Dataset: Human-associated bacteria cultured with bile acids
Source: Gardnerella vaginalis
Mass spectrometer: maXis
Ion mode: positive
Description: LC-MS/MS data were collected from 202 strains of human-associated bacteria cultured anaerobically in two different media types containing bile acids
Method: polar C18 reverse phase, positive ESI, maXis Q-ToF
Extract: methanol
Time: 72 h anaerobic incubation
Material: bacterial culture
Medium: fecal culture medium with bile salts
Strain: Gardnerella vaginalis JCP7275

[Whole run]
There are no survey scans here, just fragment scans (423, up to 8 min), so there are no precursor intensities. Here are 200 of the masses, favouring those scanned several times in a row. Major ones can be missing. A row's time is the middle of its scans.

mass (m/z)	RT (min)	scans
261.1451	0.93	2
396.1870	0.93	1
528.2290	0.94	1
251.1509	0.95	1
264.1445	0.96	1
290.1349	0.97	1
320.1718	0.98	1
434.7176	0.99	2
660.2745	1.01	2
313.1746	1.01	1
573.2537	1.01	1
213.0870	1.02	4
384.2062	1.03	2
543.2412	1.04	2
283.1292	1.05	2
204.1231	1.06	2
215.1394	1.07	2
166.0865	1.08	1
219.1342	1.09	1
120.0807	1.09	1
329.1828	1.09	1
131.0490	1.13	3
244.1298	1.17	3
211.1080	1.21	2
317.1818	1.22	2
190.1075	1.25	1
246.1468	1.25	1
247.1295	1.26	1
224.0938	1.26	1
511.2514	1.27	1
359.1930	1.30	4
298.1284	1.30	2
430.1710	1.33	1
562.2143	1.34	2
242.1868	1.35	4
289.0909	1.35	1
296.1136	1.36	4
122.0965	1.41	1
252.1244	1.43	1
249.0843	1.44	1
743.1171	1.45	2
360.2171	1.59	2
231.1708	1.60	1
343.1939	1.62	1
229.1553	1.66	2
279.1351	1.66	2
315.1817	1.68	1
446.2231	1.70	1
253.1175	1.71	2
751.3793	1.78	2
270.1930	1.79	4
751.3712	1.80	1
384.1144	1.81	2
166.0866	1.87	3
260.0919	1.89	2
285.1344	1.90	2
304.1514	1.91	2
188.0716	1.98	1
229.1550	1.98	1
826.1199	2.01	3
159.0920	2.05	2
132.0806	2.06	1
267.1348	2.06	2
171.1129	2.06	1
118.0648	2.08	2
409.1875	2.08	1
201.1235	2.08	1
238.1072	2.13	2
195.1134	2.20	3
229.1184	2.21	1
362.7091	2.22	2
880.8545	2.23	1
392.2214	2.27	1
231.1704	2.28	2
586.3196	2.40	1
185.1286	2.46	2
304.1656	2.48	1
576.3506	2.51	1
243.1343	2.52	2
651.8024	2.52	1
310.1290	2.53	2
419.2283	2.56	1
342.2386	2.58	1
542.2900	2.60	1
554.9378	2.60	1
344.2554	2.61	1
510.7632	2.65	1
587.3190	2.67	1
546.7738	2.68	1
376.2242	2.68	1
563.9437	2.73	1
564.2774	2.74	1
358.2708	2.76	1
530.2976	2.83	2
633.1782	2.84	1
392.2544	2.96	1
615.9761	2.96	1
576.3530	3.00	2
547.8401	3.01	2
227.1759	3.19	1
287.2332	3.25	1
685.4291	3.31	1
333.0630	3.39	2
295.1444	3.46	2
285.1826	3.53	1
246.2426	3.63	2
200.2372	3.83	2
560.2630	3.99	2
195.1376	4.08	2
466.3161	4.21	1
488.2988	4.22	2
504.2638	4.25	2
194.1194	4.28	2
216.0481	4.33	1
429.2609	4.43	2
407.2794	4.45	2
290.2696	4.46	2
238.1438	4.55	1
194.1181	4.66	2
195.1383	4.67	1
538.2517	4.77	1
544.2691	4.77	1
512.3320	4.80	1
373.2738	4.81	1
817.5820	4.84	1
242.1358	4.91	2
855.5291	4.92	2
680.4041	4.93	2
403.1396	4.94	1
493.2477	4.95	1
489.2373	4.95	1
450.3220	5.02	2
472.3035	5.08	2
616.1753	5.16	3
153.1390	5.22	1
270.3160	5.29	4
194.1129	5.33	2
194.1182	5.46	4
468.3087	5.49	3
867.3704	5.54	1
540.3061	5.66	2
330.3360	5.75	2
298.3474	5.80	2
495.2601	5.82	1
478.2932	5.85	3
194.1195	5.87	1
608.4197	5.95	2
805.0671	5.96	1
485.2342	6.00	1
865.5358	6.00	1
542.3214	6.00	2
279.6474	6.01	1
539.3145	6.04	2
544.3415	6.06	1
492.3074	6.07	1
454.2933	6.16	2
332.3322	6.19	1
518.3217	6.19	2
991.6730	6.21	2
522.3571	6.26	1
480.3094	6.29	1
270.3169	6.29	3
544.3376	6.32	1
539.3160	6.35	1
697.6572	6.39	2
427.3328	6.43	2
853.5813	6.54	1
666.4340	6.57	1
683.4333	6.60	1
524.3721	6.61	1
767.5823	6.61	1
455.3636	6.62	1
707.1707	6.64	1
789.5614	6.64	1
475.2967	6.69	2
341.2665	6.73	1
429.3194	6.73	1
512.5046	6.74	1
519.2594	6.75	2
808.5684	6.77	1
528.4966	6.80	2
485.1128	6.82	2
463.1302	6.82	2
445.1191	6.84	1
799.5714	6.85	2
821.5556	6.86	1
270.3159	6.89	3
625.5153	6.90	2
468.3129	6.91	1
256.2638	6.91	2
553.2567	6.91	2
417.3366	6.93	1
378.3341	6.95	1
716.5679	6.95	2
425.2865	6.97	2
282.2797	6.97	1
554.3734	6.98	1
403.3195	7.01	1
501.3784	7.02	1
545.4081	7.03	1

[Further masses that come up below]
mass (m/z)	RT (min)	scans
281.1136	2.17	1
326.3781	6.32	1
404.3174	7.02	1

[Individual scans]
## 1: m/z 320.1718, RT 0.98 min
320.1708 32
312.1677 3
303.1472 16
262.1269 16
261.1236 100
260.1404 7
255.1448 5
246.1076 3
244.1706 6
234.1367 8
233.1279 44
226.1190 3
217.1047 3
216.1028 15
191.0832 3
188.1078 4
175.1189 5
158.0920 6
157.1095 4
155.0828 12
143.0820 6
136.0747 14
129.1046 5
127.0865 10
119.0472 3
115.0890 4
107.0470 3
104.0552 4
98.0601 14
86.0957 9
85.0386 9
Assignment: [M+H]+ of C15H21N5O3; a weak lead is N=C(N)NCCCC1NC(=O)C(Cc2ccc(O)cc2)NC1=O or something close to it.
Assigned peaks: 86.0957 C5H12N+; 98.0601 C5H8NO+; 127.0865 C6H11N2O+; 143.0820 C6H11N2O2+; 158.0920 C6H12N3O2+; 175.1189 C6H15N4O2+; 188.1078 C12H14NO+; 216.1028 C13H14NO2+; 233.1279 C13H17N2O2+ loss of C2H5N3O; 255.1448 C11H19N4O3+ loss of C4H3N; 260.1404 C14H18N3O2+ loss of CH4N2O; 261.1236 C14H17N2O3+ loss of CH5N3; 320.1708 precursor

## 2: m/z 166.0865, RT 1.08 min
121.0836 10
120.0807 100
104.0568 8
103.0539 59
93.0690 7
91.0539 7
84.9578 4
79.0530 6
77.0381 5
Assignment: C9H11NO2, seen as [M+H]+. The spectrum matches Phenylalanine, NC(Cc1ccccc1)C(=O)O (MSI level 2). Compound class: Carboxylic acids and derivatives.
Assigned peaks: 91.0539 C7H7+ benzyl/tropylium; 93.0690 C7H9+ (*Cc1ccccc1); 103.0539 C8H7+ loss of CH5NO2; 120.0807 C8H10N+ phenylalanine immonium

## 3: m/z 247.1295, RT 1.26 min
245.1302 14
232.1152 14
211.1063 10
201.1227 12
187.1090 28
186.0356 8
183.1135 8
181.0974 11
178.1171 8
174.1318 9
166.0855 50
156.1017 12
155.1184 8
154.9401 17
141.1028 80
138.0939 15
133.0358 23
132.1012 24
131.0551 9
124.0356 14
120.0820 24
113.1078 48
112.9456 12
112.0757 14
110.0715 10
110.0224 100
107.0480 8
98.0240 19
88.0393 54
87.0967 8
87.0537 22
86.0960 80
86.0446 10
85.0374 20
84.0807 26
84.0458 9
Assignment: [M+H]+ of C10H18N2O5; a weak lead is aspartylleucine, CC(C)CC(NC(=O)C(N)CC(=O)O)C(=O)O or something close to it. Likely class: Carboxylic acids and derivatives.
Assigned peaks: 84.0807 C5H10N+; 86.0960 C5H12N+; 88.0393 C3H6NO2+; 98.0240 C4H4NO2+; 112.0757 C6H10NO+; 113.1078 C6H13N2+; 132.1012 C6H14NO2+; 141.1028 C7H13N2O+; 155.1184 C8H15N2O+ loss of C2H4O4; 156.1017 C8H14NO2+ loss of C2H5NO3; 166.0855 C9H12NO2+; 181.0974 C9H13N2O2+; 183.1135 C9H15N2O2+ loss of CH2O2 + H2O; 201.1227 C9H17N2O3+ loss of CH2O2

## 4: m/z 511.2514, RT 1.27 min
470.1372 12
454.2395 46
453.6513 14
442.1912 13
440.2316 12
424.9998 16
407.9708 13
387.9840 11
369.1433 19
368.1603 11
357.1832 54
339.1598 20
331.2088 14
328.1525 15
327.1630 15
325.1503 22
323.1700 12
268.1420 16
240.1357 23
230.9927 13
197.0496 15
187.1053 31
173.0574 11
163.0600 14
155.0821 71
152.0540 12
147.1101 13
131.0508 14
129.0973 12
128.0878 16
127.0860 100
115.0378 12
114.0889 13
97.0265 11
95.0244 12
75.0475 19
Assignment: [M+H]+ of C22H34N6O8; a weak lead is CC(NC(=O)C1CCCN1C(=O)CNC(=O)C1CC(O)CN1C(=O)C1CCCN1C(=O)CN)C(=O)O or something close to it. Likely class: Polypeptides. A better scan would help confirm this.
Candidates for C22H34N6O8 [M+H]+, with the chance of each: CC(NC(=O)C1CCCN1C(=O)CNC(=O)C1CC(O)CN1C(=O)C1CCCN1C(=O)CN)C(=O)O: 0.28; not listed: 0.72
Assigned peaks: 95.0244 C4H3N2O+; 127.0860 C6H11N2O+; 155.0821 C7H11N2O2+; 163.0600 C6H11O5+; 173.0574 C7H5N6+; 325.1503 C14H21N4O5+; 327.1630 C9H23N6O7+; 331.2088 C13H27N6O4+; 368.1603 C20H22N3O4+; 369.1433 C20H21N2O5+; 442.1912 C18H28N5O8+ loss of C4H7N; 454.2395 C21H34N4O7+•

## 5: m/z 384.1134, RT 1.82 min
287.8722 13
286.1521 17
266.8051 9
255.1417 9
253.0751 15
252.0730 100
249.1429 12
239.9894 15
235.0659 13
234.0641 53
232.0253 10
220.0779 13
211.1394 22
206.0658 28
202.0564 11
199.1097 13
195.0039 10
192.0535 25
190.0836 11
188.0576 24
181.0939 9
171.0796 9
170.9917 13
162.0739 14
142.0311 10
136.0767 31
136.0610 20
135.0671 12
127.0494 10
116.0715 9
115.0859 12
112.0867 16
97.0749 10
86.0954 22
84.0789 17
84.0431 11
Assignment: [M+H]+ of C14H17N5O8; a weak lead is S-N6-succinyladenosine, O=C(O)CC(Nc1ncnc2c1ncn2C1OC(CO)C(O)C1O)C(=O)O or something close to it.
Candidates for C14H17N5O8 [M+H]+, with the chance of each: S-N6-succinyladenosine, O=C(O)CC(Nc1ncnc2c1ncn2C1OC(CO)C(O)C1O)C(=O)O: 0.45; not listed: 0.55
Assigned peaks: 112.0867 C5H10N3+; 115.0859 C5H11N2O+; 116.0715 C5H10NO2+; 127.0494 C5H7N2O2+; 135.0671 C6H7N4+; 181.0939 C4H13N4O4+; 192.0535 C9H8N2O3+•; 199.1097 C12H13N3+•; 206.0658 C7H12NO6+; 232.0253 C11H6NO5+; 234.0641 C11H10N2O4+•; 252.0730 C9H10N5O4+

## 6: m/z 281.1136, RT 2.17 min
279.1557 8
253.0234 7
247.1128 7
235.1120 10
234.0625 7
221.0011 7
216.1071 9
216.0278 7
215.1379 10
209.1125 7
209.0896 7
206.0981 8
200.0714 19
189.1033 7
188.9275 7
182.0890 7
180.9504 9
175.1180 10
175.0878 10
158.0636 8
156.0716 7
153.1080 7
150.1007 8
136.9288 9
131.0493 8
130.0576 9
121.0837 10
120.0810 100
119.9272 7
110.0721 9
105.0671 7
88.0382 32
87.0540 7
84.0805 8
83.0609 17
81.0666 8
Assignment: [M+H]+ of C13H16N2O5; a weak lead is Asp-Phe, NC(CC(=O)O)C(=O)NC(Cc1ccccc1)C(=O)O or something close to it. Likely class: Carboxylic acids and derivatives.
Assigned peaks: 83.0609 C4H7N2+; 84.0805 C5H10N+; 120.0810 C8H10N+; 131.0493 C9H7O+; 189.1033 C11H13N2O+ loss of C2H4O4; 200.0714 C12H10NO2+

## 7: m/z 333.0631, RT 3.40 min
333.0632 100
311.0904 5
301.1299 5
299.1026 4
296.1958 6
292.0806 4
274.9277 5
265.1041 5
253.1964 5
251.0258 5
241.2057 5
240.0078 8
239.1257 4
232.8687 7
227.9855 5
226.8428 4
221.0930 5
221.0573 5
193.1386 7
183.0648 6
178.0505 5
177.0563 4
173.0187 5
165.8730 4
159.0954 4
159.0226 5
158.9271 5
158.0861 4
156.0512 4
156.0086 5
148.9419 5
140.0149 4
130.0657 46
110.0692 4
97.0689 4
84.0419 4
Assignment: [M+Na]+ of C12H14N4O4S; probably Sulfadimethoxine, COc1cc(NS(=O)(=O)c2ccc(N)cc2)nc(OC)n1 or a near isomer. Another ion of the same compound would help confirm this.
Assigned peaks: 84.0419 C2H7NNaO+; 110.0692 C3H9N3Na+; 130.0657 C9H8N+; 159.0226 C5H7N2O2S+; 173.0187 C6H4N3NaO2+•; 178.0505 C9H8NO3+; 221.0930 C11H13N2O3+; 333.0632 precursor

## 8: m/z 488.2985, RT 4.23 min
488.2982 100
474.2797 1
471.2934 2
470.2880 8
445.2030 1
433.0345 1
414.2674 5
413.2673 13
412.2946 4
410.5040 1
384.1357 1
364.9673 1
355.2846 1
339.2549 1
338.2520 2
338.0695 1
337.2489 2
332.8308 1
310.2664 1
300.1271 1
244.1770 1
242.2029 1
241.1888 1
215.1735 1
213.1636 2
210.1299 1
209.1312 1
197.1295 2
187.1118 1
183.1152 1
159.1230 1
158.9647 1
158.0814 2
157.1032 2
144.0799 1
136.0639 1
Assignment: [M+Na]+ of C26H43NO6; probably glycocholic acid, CC(CCC(=O)NCC(=O)O)C1CCC2C3C(O)CC4CC(O)CCC4(C)C3CC(O)C12C or a near isomer. Likely class: Steroids and steroid derivatives.
Candidates for C26H43NO6 [M+Na]+, with the chance of each: glycocholic acid, CC(CCC(=O)NCC(=O)O)C1CCC2C3C(O)CC4CC(O)CCC4(C)C3CC(O)C12C: 0.07; CC(CCC(=O)NCC(=O)O)C1CCC2C3CC(O)C4CC(O)CCC4(C)C3CC(O)C12C: 0.05; CNC(=O)OC1CCC2(C)C(C1)CC(O)C1C2CC(O)C2(C)C(C(C)CCC(=O)O)CCC12: 0.05; not listed: 0.83
Assigned peaks: 144.0799 C10H10N+; 158.0814 C7H12NO3+; 187.1118 C13H15O+; 213.1636 C16H21+; 337.2489 C22H34NaO+; 338.2520 C16H36NO6+; 355.2846 C21H39O4+; 412.2946 C25H41NaO3+•; 413.2673 C24H38NaO4+ loss of C2H5NO2; 470.2880 C26H41NNaO5+ loss of H2O; 474.2797 C25H41NNaO6+ loss of CH2; 488.2982 precursor

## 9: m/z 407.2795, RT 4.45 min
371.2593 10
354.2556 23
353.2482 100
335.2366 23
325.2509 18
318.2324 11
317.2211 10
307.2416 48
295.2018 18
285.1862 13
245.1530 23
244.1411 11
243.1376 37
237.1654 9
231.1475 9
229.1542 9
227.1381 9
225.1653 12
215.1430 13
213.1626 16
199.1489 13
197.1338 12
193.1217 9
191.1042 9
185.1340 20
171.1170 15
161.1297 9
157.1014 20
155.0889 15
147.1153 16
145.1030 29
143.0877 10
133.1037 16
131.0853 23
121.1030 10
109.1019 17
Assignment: Level 3: C24H38O5 | [M+H]+ | 3-alpha-7-beta-12-keto or isomer | CC(CCC(=O)O)C1CCC2C3C(O)CC4CC(O)CCC4(C)C3CC(=O)C12C. Belongs to Steroids and steroid derivatives.
Assigned peaks: 109.1019 C8H13+; 131.0853 C10H11+; 157.1014 C12H13+; 171.1170 C13H15+; 199.1489 C15H19+; 213.1626 C16H21+; 215.1430 C15H19O+; 245.1530 C16H21O2+; 307.2416 C23H31+; 325.2509 C23H33O+; 335.2366 C24H31O+; 353.2482 C24H33O2+ loss of 3 H2O; 371.2593 C24H35O3+ loss of 2 H2O

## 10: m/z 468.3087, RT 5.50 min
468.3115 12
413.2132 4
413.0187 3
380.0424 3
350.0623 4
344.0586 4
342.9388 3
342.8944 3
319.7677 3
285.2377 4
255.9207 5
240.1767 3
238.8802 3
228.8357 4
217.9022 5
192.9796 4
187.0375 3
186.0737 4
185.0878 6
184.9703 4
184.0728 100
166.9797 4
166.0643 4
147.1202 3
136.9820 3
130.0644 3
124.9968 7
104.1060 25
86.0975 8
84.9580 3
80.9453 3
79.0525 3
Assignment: Fragments are those of a lysophosphatidylcholine. Mass fits LPC 14:0, C22H46NO7P, as [M+H]+. The spectrum gives chain length, not branching or attachment site.
Assigned peaks: 104.1060 C5H14NO+; 184.0728 C5H15NO4P+; 468.3115 precursor

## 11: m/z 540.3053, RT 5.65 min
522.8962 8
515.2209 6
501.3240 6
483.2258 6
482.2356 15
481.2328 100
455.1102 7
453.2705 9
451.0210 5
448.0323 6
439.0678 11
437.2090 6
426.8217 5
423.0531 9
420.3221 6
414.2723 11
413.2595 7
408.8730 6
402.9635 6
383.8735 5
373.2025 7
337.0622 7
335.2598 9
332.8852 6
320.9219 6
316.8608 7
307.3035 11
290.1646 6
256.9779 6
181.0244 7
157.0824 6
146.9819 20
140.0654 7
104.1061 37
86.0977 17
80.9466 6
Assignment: A weak lead: LPC 18:3, C26H48NO7P, [M+Na]+.
Assigned peaks: 104.1061 C5H14NO+; 146.9819 C2H5NaO4P+; 181.0244 C3H11NaO5P+; 335.2598 C21H35O3+; 414.2723 C20H42NNaO4P+; 420.3221 C22H47NO4P+; 481.2328 C23H39NaO7P+ loss of C3H9N

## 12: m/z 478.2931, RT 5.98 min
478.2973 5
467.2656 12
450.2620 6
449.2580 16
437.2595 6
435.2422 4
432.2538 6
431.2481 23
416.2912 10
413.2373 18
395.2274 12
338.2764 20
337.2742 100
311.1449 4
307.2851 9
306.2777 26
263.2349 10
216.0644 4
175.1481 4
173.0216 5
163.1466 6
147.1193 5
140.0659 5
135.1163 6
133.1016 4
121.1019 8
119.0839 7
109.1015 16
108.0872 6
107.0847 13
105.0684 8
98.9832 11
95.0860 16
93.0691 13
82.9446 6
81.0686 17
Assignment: lysophosphatidylethanolamine; LPE 18:2; C23H44NO7P; [M+H]+.
Assigned peaks: 93.0691 C7H9+; 95.0860 C7H11+; 98.9832 H4O4P+; 107.0847 C8H11+; 109.1015 C8H13+; 121.1019 C9H13+; 133.1016 C10H13+; 135.1163 C10H15+; 173.0216 C3H10O6P+; 175.1481 C13H19+; 306.2777 C20H36NO+; 337.2742 C21H37O3+; 416.2912 C22H43NO4P+ loss of CH2O3; 478.2973 precursor

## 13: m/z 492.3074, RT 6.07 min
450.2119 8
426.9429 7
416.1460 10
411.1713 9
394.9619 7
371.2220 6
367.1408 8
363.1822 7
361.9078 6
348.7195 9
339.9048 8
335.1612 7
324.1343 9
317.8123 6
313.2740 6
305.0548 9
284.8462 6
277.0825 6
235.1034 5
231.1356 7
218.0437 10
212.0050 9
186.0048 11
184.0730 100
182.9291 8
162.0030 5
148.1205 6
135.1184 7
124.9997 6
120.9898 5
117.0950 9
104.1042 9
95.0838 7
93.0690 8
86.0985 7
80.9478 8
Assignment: Probably LPC 16:2, C24H46NO7P, as [M+H]+.
Assigned peaks: 93.0690 C7H9+; 124.9997 C2H6O4P+; 184.0730 C5H15NO4P+; 277.0825 C11H18O6P+; 313.2740 C19H37O3+; 335.1612 C15H28O6P+

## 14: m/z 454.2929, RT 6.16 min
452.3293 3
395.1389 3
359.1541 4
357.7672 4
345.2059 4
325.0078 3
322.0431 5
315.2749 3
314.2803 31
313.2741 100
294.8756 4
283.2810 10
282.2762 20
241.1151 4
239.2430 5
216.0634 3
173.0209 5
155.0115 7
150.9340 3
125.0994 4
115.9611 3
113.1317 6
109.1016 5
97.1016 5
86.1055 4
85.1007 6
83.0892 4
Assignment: [M+H]+ of LPE 16:0, C21H44NO7P (rule-based lipid annotation).
Assigned peaks: 85.1007 C6H13+; 97.1016 C7H13+; 109.1016 C8H13+; 113.1317 C8H17+; 173.0209 C3H10O6P+; 313.2741 C19H37O3+

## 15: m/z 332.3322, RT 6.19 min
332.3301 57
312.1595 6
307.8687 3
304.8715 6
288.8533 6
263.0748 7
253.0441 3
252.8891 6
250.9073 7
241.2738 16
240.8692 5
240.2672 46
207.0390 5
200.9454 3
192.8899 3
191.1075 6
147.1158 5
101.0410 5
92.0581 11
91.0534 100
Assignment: [M]+ of C23H42N; probably Benzyl-dimethyl-tetradecylammonium, CCCCCCCCCCCCCC[N+](C)(C)Cc1ccccc1 or a near isomer. Likely class: Benzene and substituted derivatives. A better scan would help confirm this.
Candidates for C23H42N [M]+, with the chance of each: Benzyl-dimethyl-tetradecylammonium, CCCCCCCCCCCCCC[N+](C)(C)Cc1ccccc1: 0.35; benzyl-dodecyl-methyl-propylazanium, CCCCCCCCCCCC[N+](C)(CCC)Cc1ccccc1: 0.03; not listed: 0.62
Assigned peaks: 91.0534 C7H7+; 147.1158 C11H15+; 240.2672 C16H34N+ loss of C7H8; 332.3301 precursor

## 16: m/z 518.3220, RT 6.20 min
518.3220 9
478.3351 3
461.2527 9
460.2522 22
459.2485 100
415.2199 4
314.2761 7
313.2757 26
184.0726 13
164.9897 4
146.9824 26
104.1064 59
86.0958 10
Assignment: Tentative: LPC 16:0 (C24H50NO7P, [M+Na]+). (lysophosphatidylcholine).
Assigned peaks: 86.0958 C5H12N+; 104.1064 C5H14NO+; 146.9824 C2H5NaO4P+; 415.2199 C19H37NaO6P+; 459.2485 C21H41NaO7P+ loss of C3H9N; 518.3220 precursor

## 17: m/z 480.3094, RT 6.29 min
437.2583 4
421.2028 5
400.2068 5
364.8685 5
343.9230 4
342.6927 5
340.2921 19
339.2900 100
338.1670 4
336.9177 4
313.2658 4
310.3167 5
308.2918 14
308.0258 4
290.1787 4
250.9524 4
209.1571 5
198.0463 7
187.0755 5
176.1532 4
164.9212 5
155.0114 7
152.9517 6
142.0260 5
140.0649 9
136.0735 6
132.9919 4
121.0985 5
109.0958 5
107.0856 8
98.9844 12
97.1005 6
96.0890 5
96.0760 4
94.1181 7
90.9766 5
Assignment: LPE 18:1, C23H46NO7P, [M+H]+; lysophosphatidylethanolamine by its class-specific fragments.
Assigned peaks: 97.1005 C7H13+; 98.9844 H4O4P+; 107.0856 C8H11+; 142.0260 C2H9NO4P+; 187.0755 C12H11O2+; 339.2900 C21H39O3+

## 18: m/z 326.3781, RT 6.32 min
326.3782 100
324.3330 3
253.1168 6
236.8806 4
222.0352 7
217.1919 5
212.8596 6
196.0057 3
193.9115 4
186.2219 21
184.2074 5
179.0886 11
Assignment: [M]+ of C22H48N; a weak lead is Didecyl-dimethylammonium, CCCCCCCCCC[N+](C)(C)CCCCCCCCCC or something close to it.

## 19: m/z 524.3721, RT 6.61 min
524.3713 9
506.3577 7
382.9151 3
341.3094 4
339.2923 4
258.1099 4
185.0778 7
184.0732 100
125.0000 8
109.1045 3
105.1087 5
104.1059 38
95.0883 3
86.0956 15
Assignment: Fragments are those of a lysophosphatidylcholine. Mass fits LPC 18:0, C26H54NO7P, as [M+H]+.
Assigned peaks: 86.0956 C5H12N+; 125.0000 C2H6O4P+; 184.0732 C5H15NO4P+; 506.3577 C26H53NO6P+ loss of H2O; 524.3713 precursor

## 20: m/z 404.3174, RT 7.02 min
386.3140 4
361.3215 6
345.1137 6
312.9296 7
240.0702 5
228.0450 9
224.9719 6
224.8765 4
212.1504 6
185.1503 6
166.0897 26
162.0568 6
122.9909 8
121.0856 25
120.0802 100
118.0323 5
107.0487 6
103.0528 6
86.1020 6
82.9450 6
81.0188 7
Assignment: [M+H]+ of C25H41NO3; probably Phe-C16:0, CCCCCCCCCCCCCCCC(=O)NC(Cc1ccccc1)C(=O)O or a near isomer. A better scan would help confirm this.
Candidates for C25H41NO3 [M+H]+, with the chance of each: Phe-C16:0, CCCCCCCCCCCCCCCC(=O)NC(Cc1ccccc1)C(=O)O: 0.47; not listed: 0.53
Assigned peaks: 107.0487 C7H7O+; 120.0802 C8H10N+

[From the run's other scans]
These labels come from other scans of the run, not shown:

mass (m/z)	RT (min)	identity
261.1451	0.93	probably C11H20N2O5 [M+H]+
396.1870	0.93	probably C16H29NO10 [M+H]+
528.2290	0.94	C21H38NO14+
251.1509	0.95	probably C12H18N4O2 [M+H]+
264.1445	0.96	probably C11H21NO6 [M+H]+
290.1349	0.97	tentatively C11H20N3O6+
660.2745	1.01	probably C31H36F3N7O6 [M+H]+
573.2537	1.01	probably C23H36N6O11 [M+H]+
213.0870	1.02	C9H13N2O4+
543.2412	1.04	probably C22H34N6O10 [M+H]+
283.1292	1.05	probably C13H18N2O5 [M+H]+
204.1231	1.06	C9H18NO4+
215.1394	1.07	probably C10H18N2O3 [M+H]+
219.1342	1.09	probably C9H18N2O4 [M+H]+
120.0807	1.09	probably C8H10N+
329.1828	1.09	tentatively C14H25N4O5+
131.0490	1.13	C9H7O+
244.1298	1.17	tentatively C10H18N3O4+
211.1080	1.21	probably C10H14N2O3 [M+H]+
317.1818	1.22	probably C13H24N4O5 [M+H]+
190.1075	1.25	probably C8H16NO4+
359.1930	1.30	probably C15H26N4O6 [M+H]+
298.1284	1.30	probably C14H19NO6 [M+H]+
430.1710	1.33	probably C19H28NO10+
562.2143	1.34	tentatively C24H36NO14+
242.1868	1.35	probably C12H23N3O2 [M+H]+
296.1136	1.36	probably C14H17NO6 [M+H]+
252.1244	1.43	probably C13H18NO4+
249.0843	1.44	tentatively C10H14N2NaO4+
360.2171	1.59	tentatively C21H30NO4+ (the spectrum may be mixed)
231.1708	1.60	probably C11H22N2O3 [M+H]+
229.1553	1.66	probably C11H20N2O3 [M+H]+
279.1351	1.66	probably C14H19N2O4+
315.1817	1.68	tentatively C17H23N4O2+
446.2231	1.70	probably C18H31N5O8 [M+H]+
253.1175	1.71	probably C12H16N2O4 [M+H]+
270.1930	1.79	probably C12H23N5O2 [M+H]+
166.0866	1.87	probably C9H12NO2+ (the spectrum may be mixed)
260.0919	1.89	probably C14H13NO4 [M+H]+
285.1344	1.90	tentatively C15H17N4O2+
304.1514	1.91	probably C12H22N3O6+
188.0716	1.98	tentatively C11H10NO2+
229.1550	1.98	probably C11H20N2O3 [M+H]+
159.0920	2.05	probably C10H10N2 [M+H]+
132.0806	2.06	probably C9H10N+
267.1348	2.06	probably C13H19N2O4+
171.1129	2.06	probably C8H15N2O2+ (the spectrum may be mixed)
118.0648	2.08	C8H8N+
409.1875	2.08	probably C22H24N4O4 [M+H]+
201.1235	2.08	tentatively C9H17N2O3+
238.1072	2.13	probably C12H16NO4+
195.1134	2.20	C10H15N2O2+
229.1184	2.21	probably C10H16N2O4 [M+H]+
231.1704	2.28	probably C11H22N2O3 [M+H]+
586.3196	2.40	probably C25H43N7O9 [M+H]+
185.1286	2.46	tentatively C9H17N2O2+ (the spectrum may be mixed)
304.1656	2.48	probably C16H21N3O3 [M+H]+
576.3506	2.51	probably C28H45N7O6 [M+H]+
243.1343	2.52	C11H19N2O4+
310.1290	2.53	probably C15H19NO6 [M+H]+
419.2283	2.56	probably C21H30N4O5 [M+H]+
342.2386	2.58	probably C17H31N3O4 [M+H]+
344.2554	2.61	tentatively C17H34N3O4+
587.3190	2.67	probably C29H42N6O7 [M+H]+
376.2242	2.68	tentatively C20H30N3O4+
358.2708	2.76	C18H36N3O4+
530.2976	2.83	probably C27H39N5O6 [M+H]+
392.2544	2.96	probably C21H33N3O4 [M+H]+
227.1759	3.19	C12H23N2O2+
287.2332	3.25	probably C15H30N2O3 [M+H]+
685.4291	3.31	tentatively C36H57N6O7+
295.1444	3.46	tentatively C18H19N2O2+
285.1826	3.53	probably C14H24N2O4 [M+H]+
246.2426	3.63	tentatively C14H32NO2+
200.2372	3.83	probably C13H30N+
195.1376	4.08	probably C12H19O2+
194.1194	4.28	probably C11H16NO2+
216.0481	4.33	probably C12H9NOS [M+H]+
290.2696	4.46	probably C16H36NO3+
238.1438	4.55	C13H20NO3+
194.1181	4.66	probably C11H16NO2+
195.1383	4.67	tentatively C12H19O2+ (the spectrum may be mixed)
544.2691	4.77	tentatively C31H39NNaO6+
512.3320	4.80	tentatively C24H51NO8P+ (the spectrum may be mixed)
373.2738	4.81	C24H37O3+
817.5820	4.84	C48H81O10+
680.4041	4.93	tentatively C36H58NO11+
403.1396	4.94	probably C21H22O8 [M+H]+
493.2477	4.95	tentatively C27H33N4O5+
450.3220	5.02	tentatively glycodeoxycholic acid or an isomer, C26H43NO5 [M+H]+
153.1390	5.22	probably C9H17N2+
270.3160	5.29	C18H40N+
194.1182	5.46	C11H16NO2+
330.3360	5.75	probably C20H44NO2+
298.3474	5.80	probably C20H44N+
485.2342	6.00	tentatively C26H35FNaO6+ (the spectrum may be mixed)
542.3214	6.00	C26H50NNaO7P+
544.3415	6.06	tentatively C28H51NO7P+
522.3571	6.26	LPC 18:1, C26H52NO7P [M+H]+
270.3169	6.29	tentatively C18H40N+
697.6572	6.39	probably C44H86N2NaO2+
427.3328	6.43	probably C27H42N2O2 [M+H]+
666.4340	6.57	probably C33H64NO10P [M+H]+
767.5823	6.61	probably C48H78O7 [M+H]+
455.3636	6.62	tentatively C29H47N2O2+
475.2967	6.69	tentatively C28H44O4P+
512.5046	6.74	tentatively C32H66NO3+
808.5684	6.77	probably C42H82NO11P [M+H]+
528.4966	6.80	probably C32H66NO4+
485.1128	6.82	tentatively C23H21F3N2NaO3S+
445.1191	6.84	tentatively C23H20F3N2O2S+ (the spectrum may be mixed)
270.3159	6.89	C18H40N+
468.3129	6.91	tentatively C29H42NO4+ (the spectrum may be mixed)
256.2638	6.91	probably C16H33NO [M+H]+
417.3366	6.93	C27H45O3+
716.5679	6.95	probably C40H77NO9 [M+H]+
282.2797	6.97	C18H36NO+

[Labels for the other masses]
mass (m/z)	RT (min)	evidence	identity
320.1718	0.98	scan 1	tentatively N=C(N)NCCCC1NC(=O)C(Cc2ccc(O)cc2)NC1=O or an isomer, C15H21N5O3 [M+H]+
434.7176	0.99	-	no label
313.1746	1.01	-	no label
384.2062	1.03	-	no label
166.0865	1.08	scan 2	putatively Phenylalanine, C9H11NO2 [M+H]+
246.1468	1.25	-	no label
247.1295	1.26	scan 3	tentatively aspartylleucine or an isomer, C10H18N2O5 [M+H]+
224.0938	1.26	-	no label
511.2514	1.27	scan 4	tentatively CC(NC(=O)C1CCCN1C(=O)CNC(=O)C1CC(O)CN1C(=O)C1CCCN1C(=O)CN)C(=O)O or an isomer, C22H34N6O8 [M+H]+
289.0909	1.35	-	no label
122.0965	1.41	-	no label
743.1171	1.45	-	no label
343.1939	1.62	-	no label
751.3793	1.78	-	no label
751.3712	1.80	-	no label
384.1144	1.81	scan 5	tentatively S-N6-succinyladenosine or an isomer, C14H17N5O8 [M+H]+
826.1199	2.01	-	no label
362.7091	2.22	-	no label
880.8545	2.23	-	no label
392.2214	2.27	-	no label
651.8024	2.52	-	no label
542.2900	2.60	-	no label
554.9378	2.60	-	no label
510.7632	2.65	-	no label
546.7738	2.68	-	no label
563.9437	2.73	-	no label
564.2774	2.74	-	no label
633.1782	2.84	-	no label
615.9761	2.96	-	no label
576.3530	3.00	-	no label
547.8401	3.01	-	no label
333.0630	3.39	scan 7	likely Sulfadimethoxine or an isomer, C12H14N4O4S [M+Na]+, often an added standard
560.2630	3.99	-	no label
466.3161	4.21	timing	probably [M+H]+ of the molecule that gives 488.2988 (likely glycocholic acid or an isomer)
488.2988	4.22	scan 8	likely glycocholic acid or an isomer, C26H43NO6 [M+Na]+
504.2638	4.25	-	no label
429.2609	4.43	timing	probably [M+Na]+ of the molecule that gives 407.2794 (tentatively 3-alpha-7-beta-12-keto or an isomer)
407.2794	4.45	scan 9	tentatively 3-alpha-7-beta-12-keto or an isomer, C24H38O5 [M+H]+
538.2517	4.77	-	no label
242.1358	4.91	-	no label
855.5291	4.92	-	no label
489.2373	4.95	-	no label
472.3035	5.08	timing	probably [M+Na]+ of the molecule that gives 450.3220 (tentatively glycodeoxycholic acid or an isomer)
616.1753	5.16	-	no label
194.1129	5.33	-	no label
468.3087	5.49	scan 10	LPC 14:0, C22H46NO7P [M+H]+
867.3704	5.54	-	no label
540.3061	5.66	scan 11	tentatively LPC 18:3, C26H48NO7P [M+Na]+
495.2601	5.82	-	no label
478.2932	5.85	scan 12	LPE 18:2, C23H44NO7P [M+H]+
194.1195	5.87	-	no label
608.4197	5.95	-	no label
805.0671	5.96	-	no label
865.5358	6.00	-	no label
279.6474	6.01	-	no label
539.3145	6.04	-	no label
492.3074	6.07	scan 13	likely LPC 16:2, C24H46NO7P [M+H]+
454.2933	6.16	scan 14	LPE 16:0, C21H44NO7P [M+H]+
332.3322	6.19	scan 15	likely Benzyl-dimethyl-tetradecylammonium or an isomer, C23H42N [M]+, usually a lab contaminant
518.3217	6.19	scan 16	tentatively LPC 16:0 or an isomer, C24H50NO7P [M+Na]+
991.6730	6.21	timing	probably [2M+H]+ of the molecule that gives 518.3217 (tentatively LPC 16:0 or an isomer)
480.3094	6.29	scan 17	LPE 18:1, C23H46NO7P [M+H]+
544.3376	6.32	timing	probably [M+Na]+ of the molecule that gives 522.3571 (LPC 18:1)
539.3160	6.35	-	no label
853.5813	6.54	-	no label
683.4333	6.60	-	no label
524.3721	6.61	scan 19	LPC 18:0, C26H54NO7P [M+H]+
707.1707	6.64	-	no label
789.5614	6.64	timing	probably [M+Na]+ of the molecule that gives 767.5823 (C48H78O7)
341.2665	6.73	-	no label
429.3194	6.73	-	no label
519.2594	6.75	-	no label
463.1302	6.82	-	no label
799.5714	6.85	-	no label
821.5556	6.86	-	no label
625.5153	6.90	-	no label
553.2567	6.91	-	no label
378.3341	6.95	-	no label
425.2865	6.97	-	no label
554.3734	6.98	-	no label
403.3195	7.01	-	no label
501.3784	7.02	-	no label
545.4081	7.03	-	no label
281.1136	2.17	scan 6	tentatively Asp-Phe or an isomer, C13H16N2O5 [M+H]+
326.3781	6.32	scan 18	tentatively Didecyl-dimethylammonium or an isomer, C22H48N [M]+, usually a lab contaminant
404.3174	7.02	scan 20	likely Phe-C16:0 or an isomer, C25H41NO3 [M+H]+

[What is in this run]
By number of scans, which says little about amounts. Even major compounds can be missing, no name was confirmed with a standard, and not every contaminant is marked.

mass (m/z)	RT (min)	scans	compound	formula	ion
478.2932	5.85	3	LPE 18:2	C23H44NO7P	[M+H]+
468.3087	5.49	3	LPC 14:0	C22H46NO7P	[M+H]+
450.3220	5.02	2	tentatively glycodeoxycholic acid or an isomer	C26H43NO5	[M+H]+
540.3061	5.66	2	tentatively LPC 18:3	C26H48NO7P	[M+Na]+
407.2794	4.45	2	tentatively 3-alpha-7-beta-12-keto or an isomer	C24H38O5	[M+H]+
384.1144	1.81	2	tentatively S-N6-succinyladenosine or an isomer	C14H17N5O8	[M+H]+
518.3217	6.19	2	tentatively LPC 16:0 or an isomer	C24H50NO7P	[M+Na]+
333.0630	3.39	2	likely Sulfadimethoxine or an isomer, often an added standard	C12H14N4O4S	[M+Na]+
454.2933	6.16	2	LPE 16:0	C21H44NO7P	[M+H]+
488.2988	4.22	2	likely glycocholic acid or an isomer	C26H43NO6	[M+Na]+
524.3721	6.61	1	LPC 18:0	C26H54NO7P	[M+H]+
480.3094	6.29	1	LPE 18:1	C23H46NO7P	[M+H]+
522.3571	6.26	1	LPC 18:1	C26H52NO7P	[M+H]+
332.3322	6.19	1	likely Benzyl-dimethyl-tetradecylammonium or an isomer, usually a lab contaminant	C23H42N	[M]+
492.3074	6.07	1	likely LPC 16:2	C24H46NO7P	[M+H]+
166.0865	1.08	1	putatively Phenylalanine	C9H11NO2	[M+H]+
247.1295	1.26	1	tentatively aspartylleucine or an isomer	C10H18N2O5	[M+H]+
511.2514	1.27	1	tentatively CC(NC(=O)C1CCCN1C(=O)CNC(=O)C1CC(O)CN1C(=O)C1CCCN1C(=O)CN)C(=O)O or an isomer	C22H34N6O8	[M+H]+
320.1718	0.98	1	tentatively N=C(N)NCCCC1NC(=O)C(Cc2ccc(O)cc2)NC1=O or an isomer	C15H21N5O3	[M+H]+
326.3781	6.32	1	tentatively Didecyl-dimethylammonium or an isomer, usually a lab contaminant	C22H48N	[M]+
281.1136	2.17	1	tentatively Asp-Phe or an isomer	C13H16N2O5	[M+H]+
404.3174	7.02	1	likely Phe-C16:0 or an isomer	C25H41NO3	[M+H]+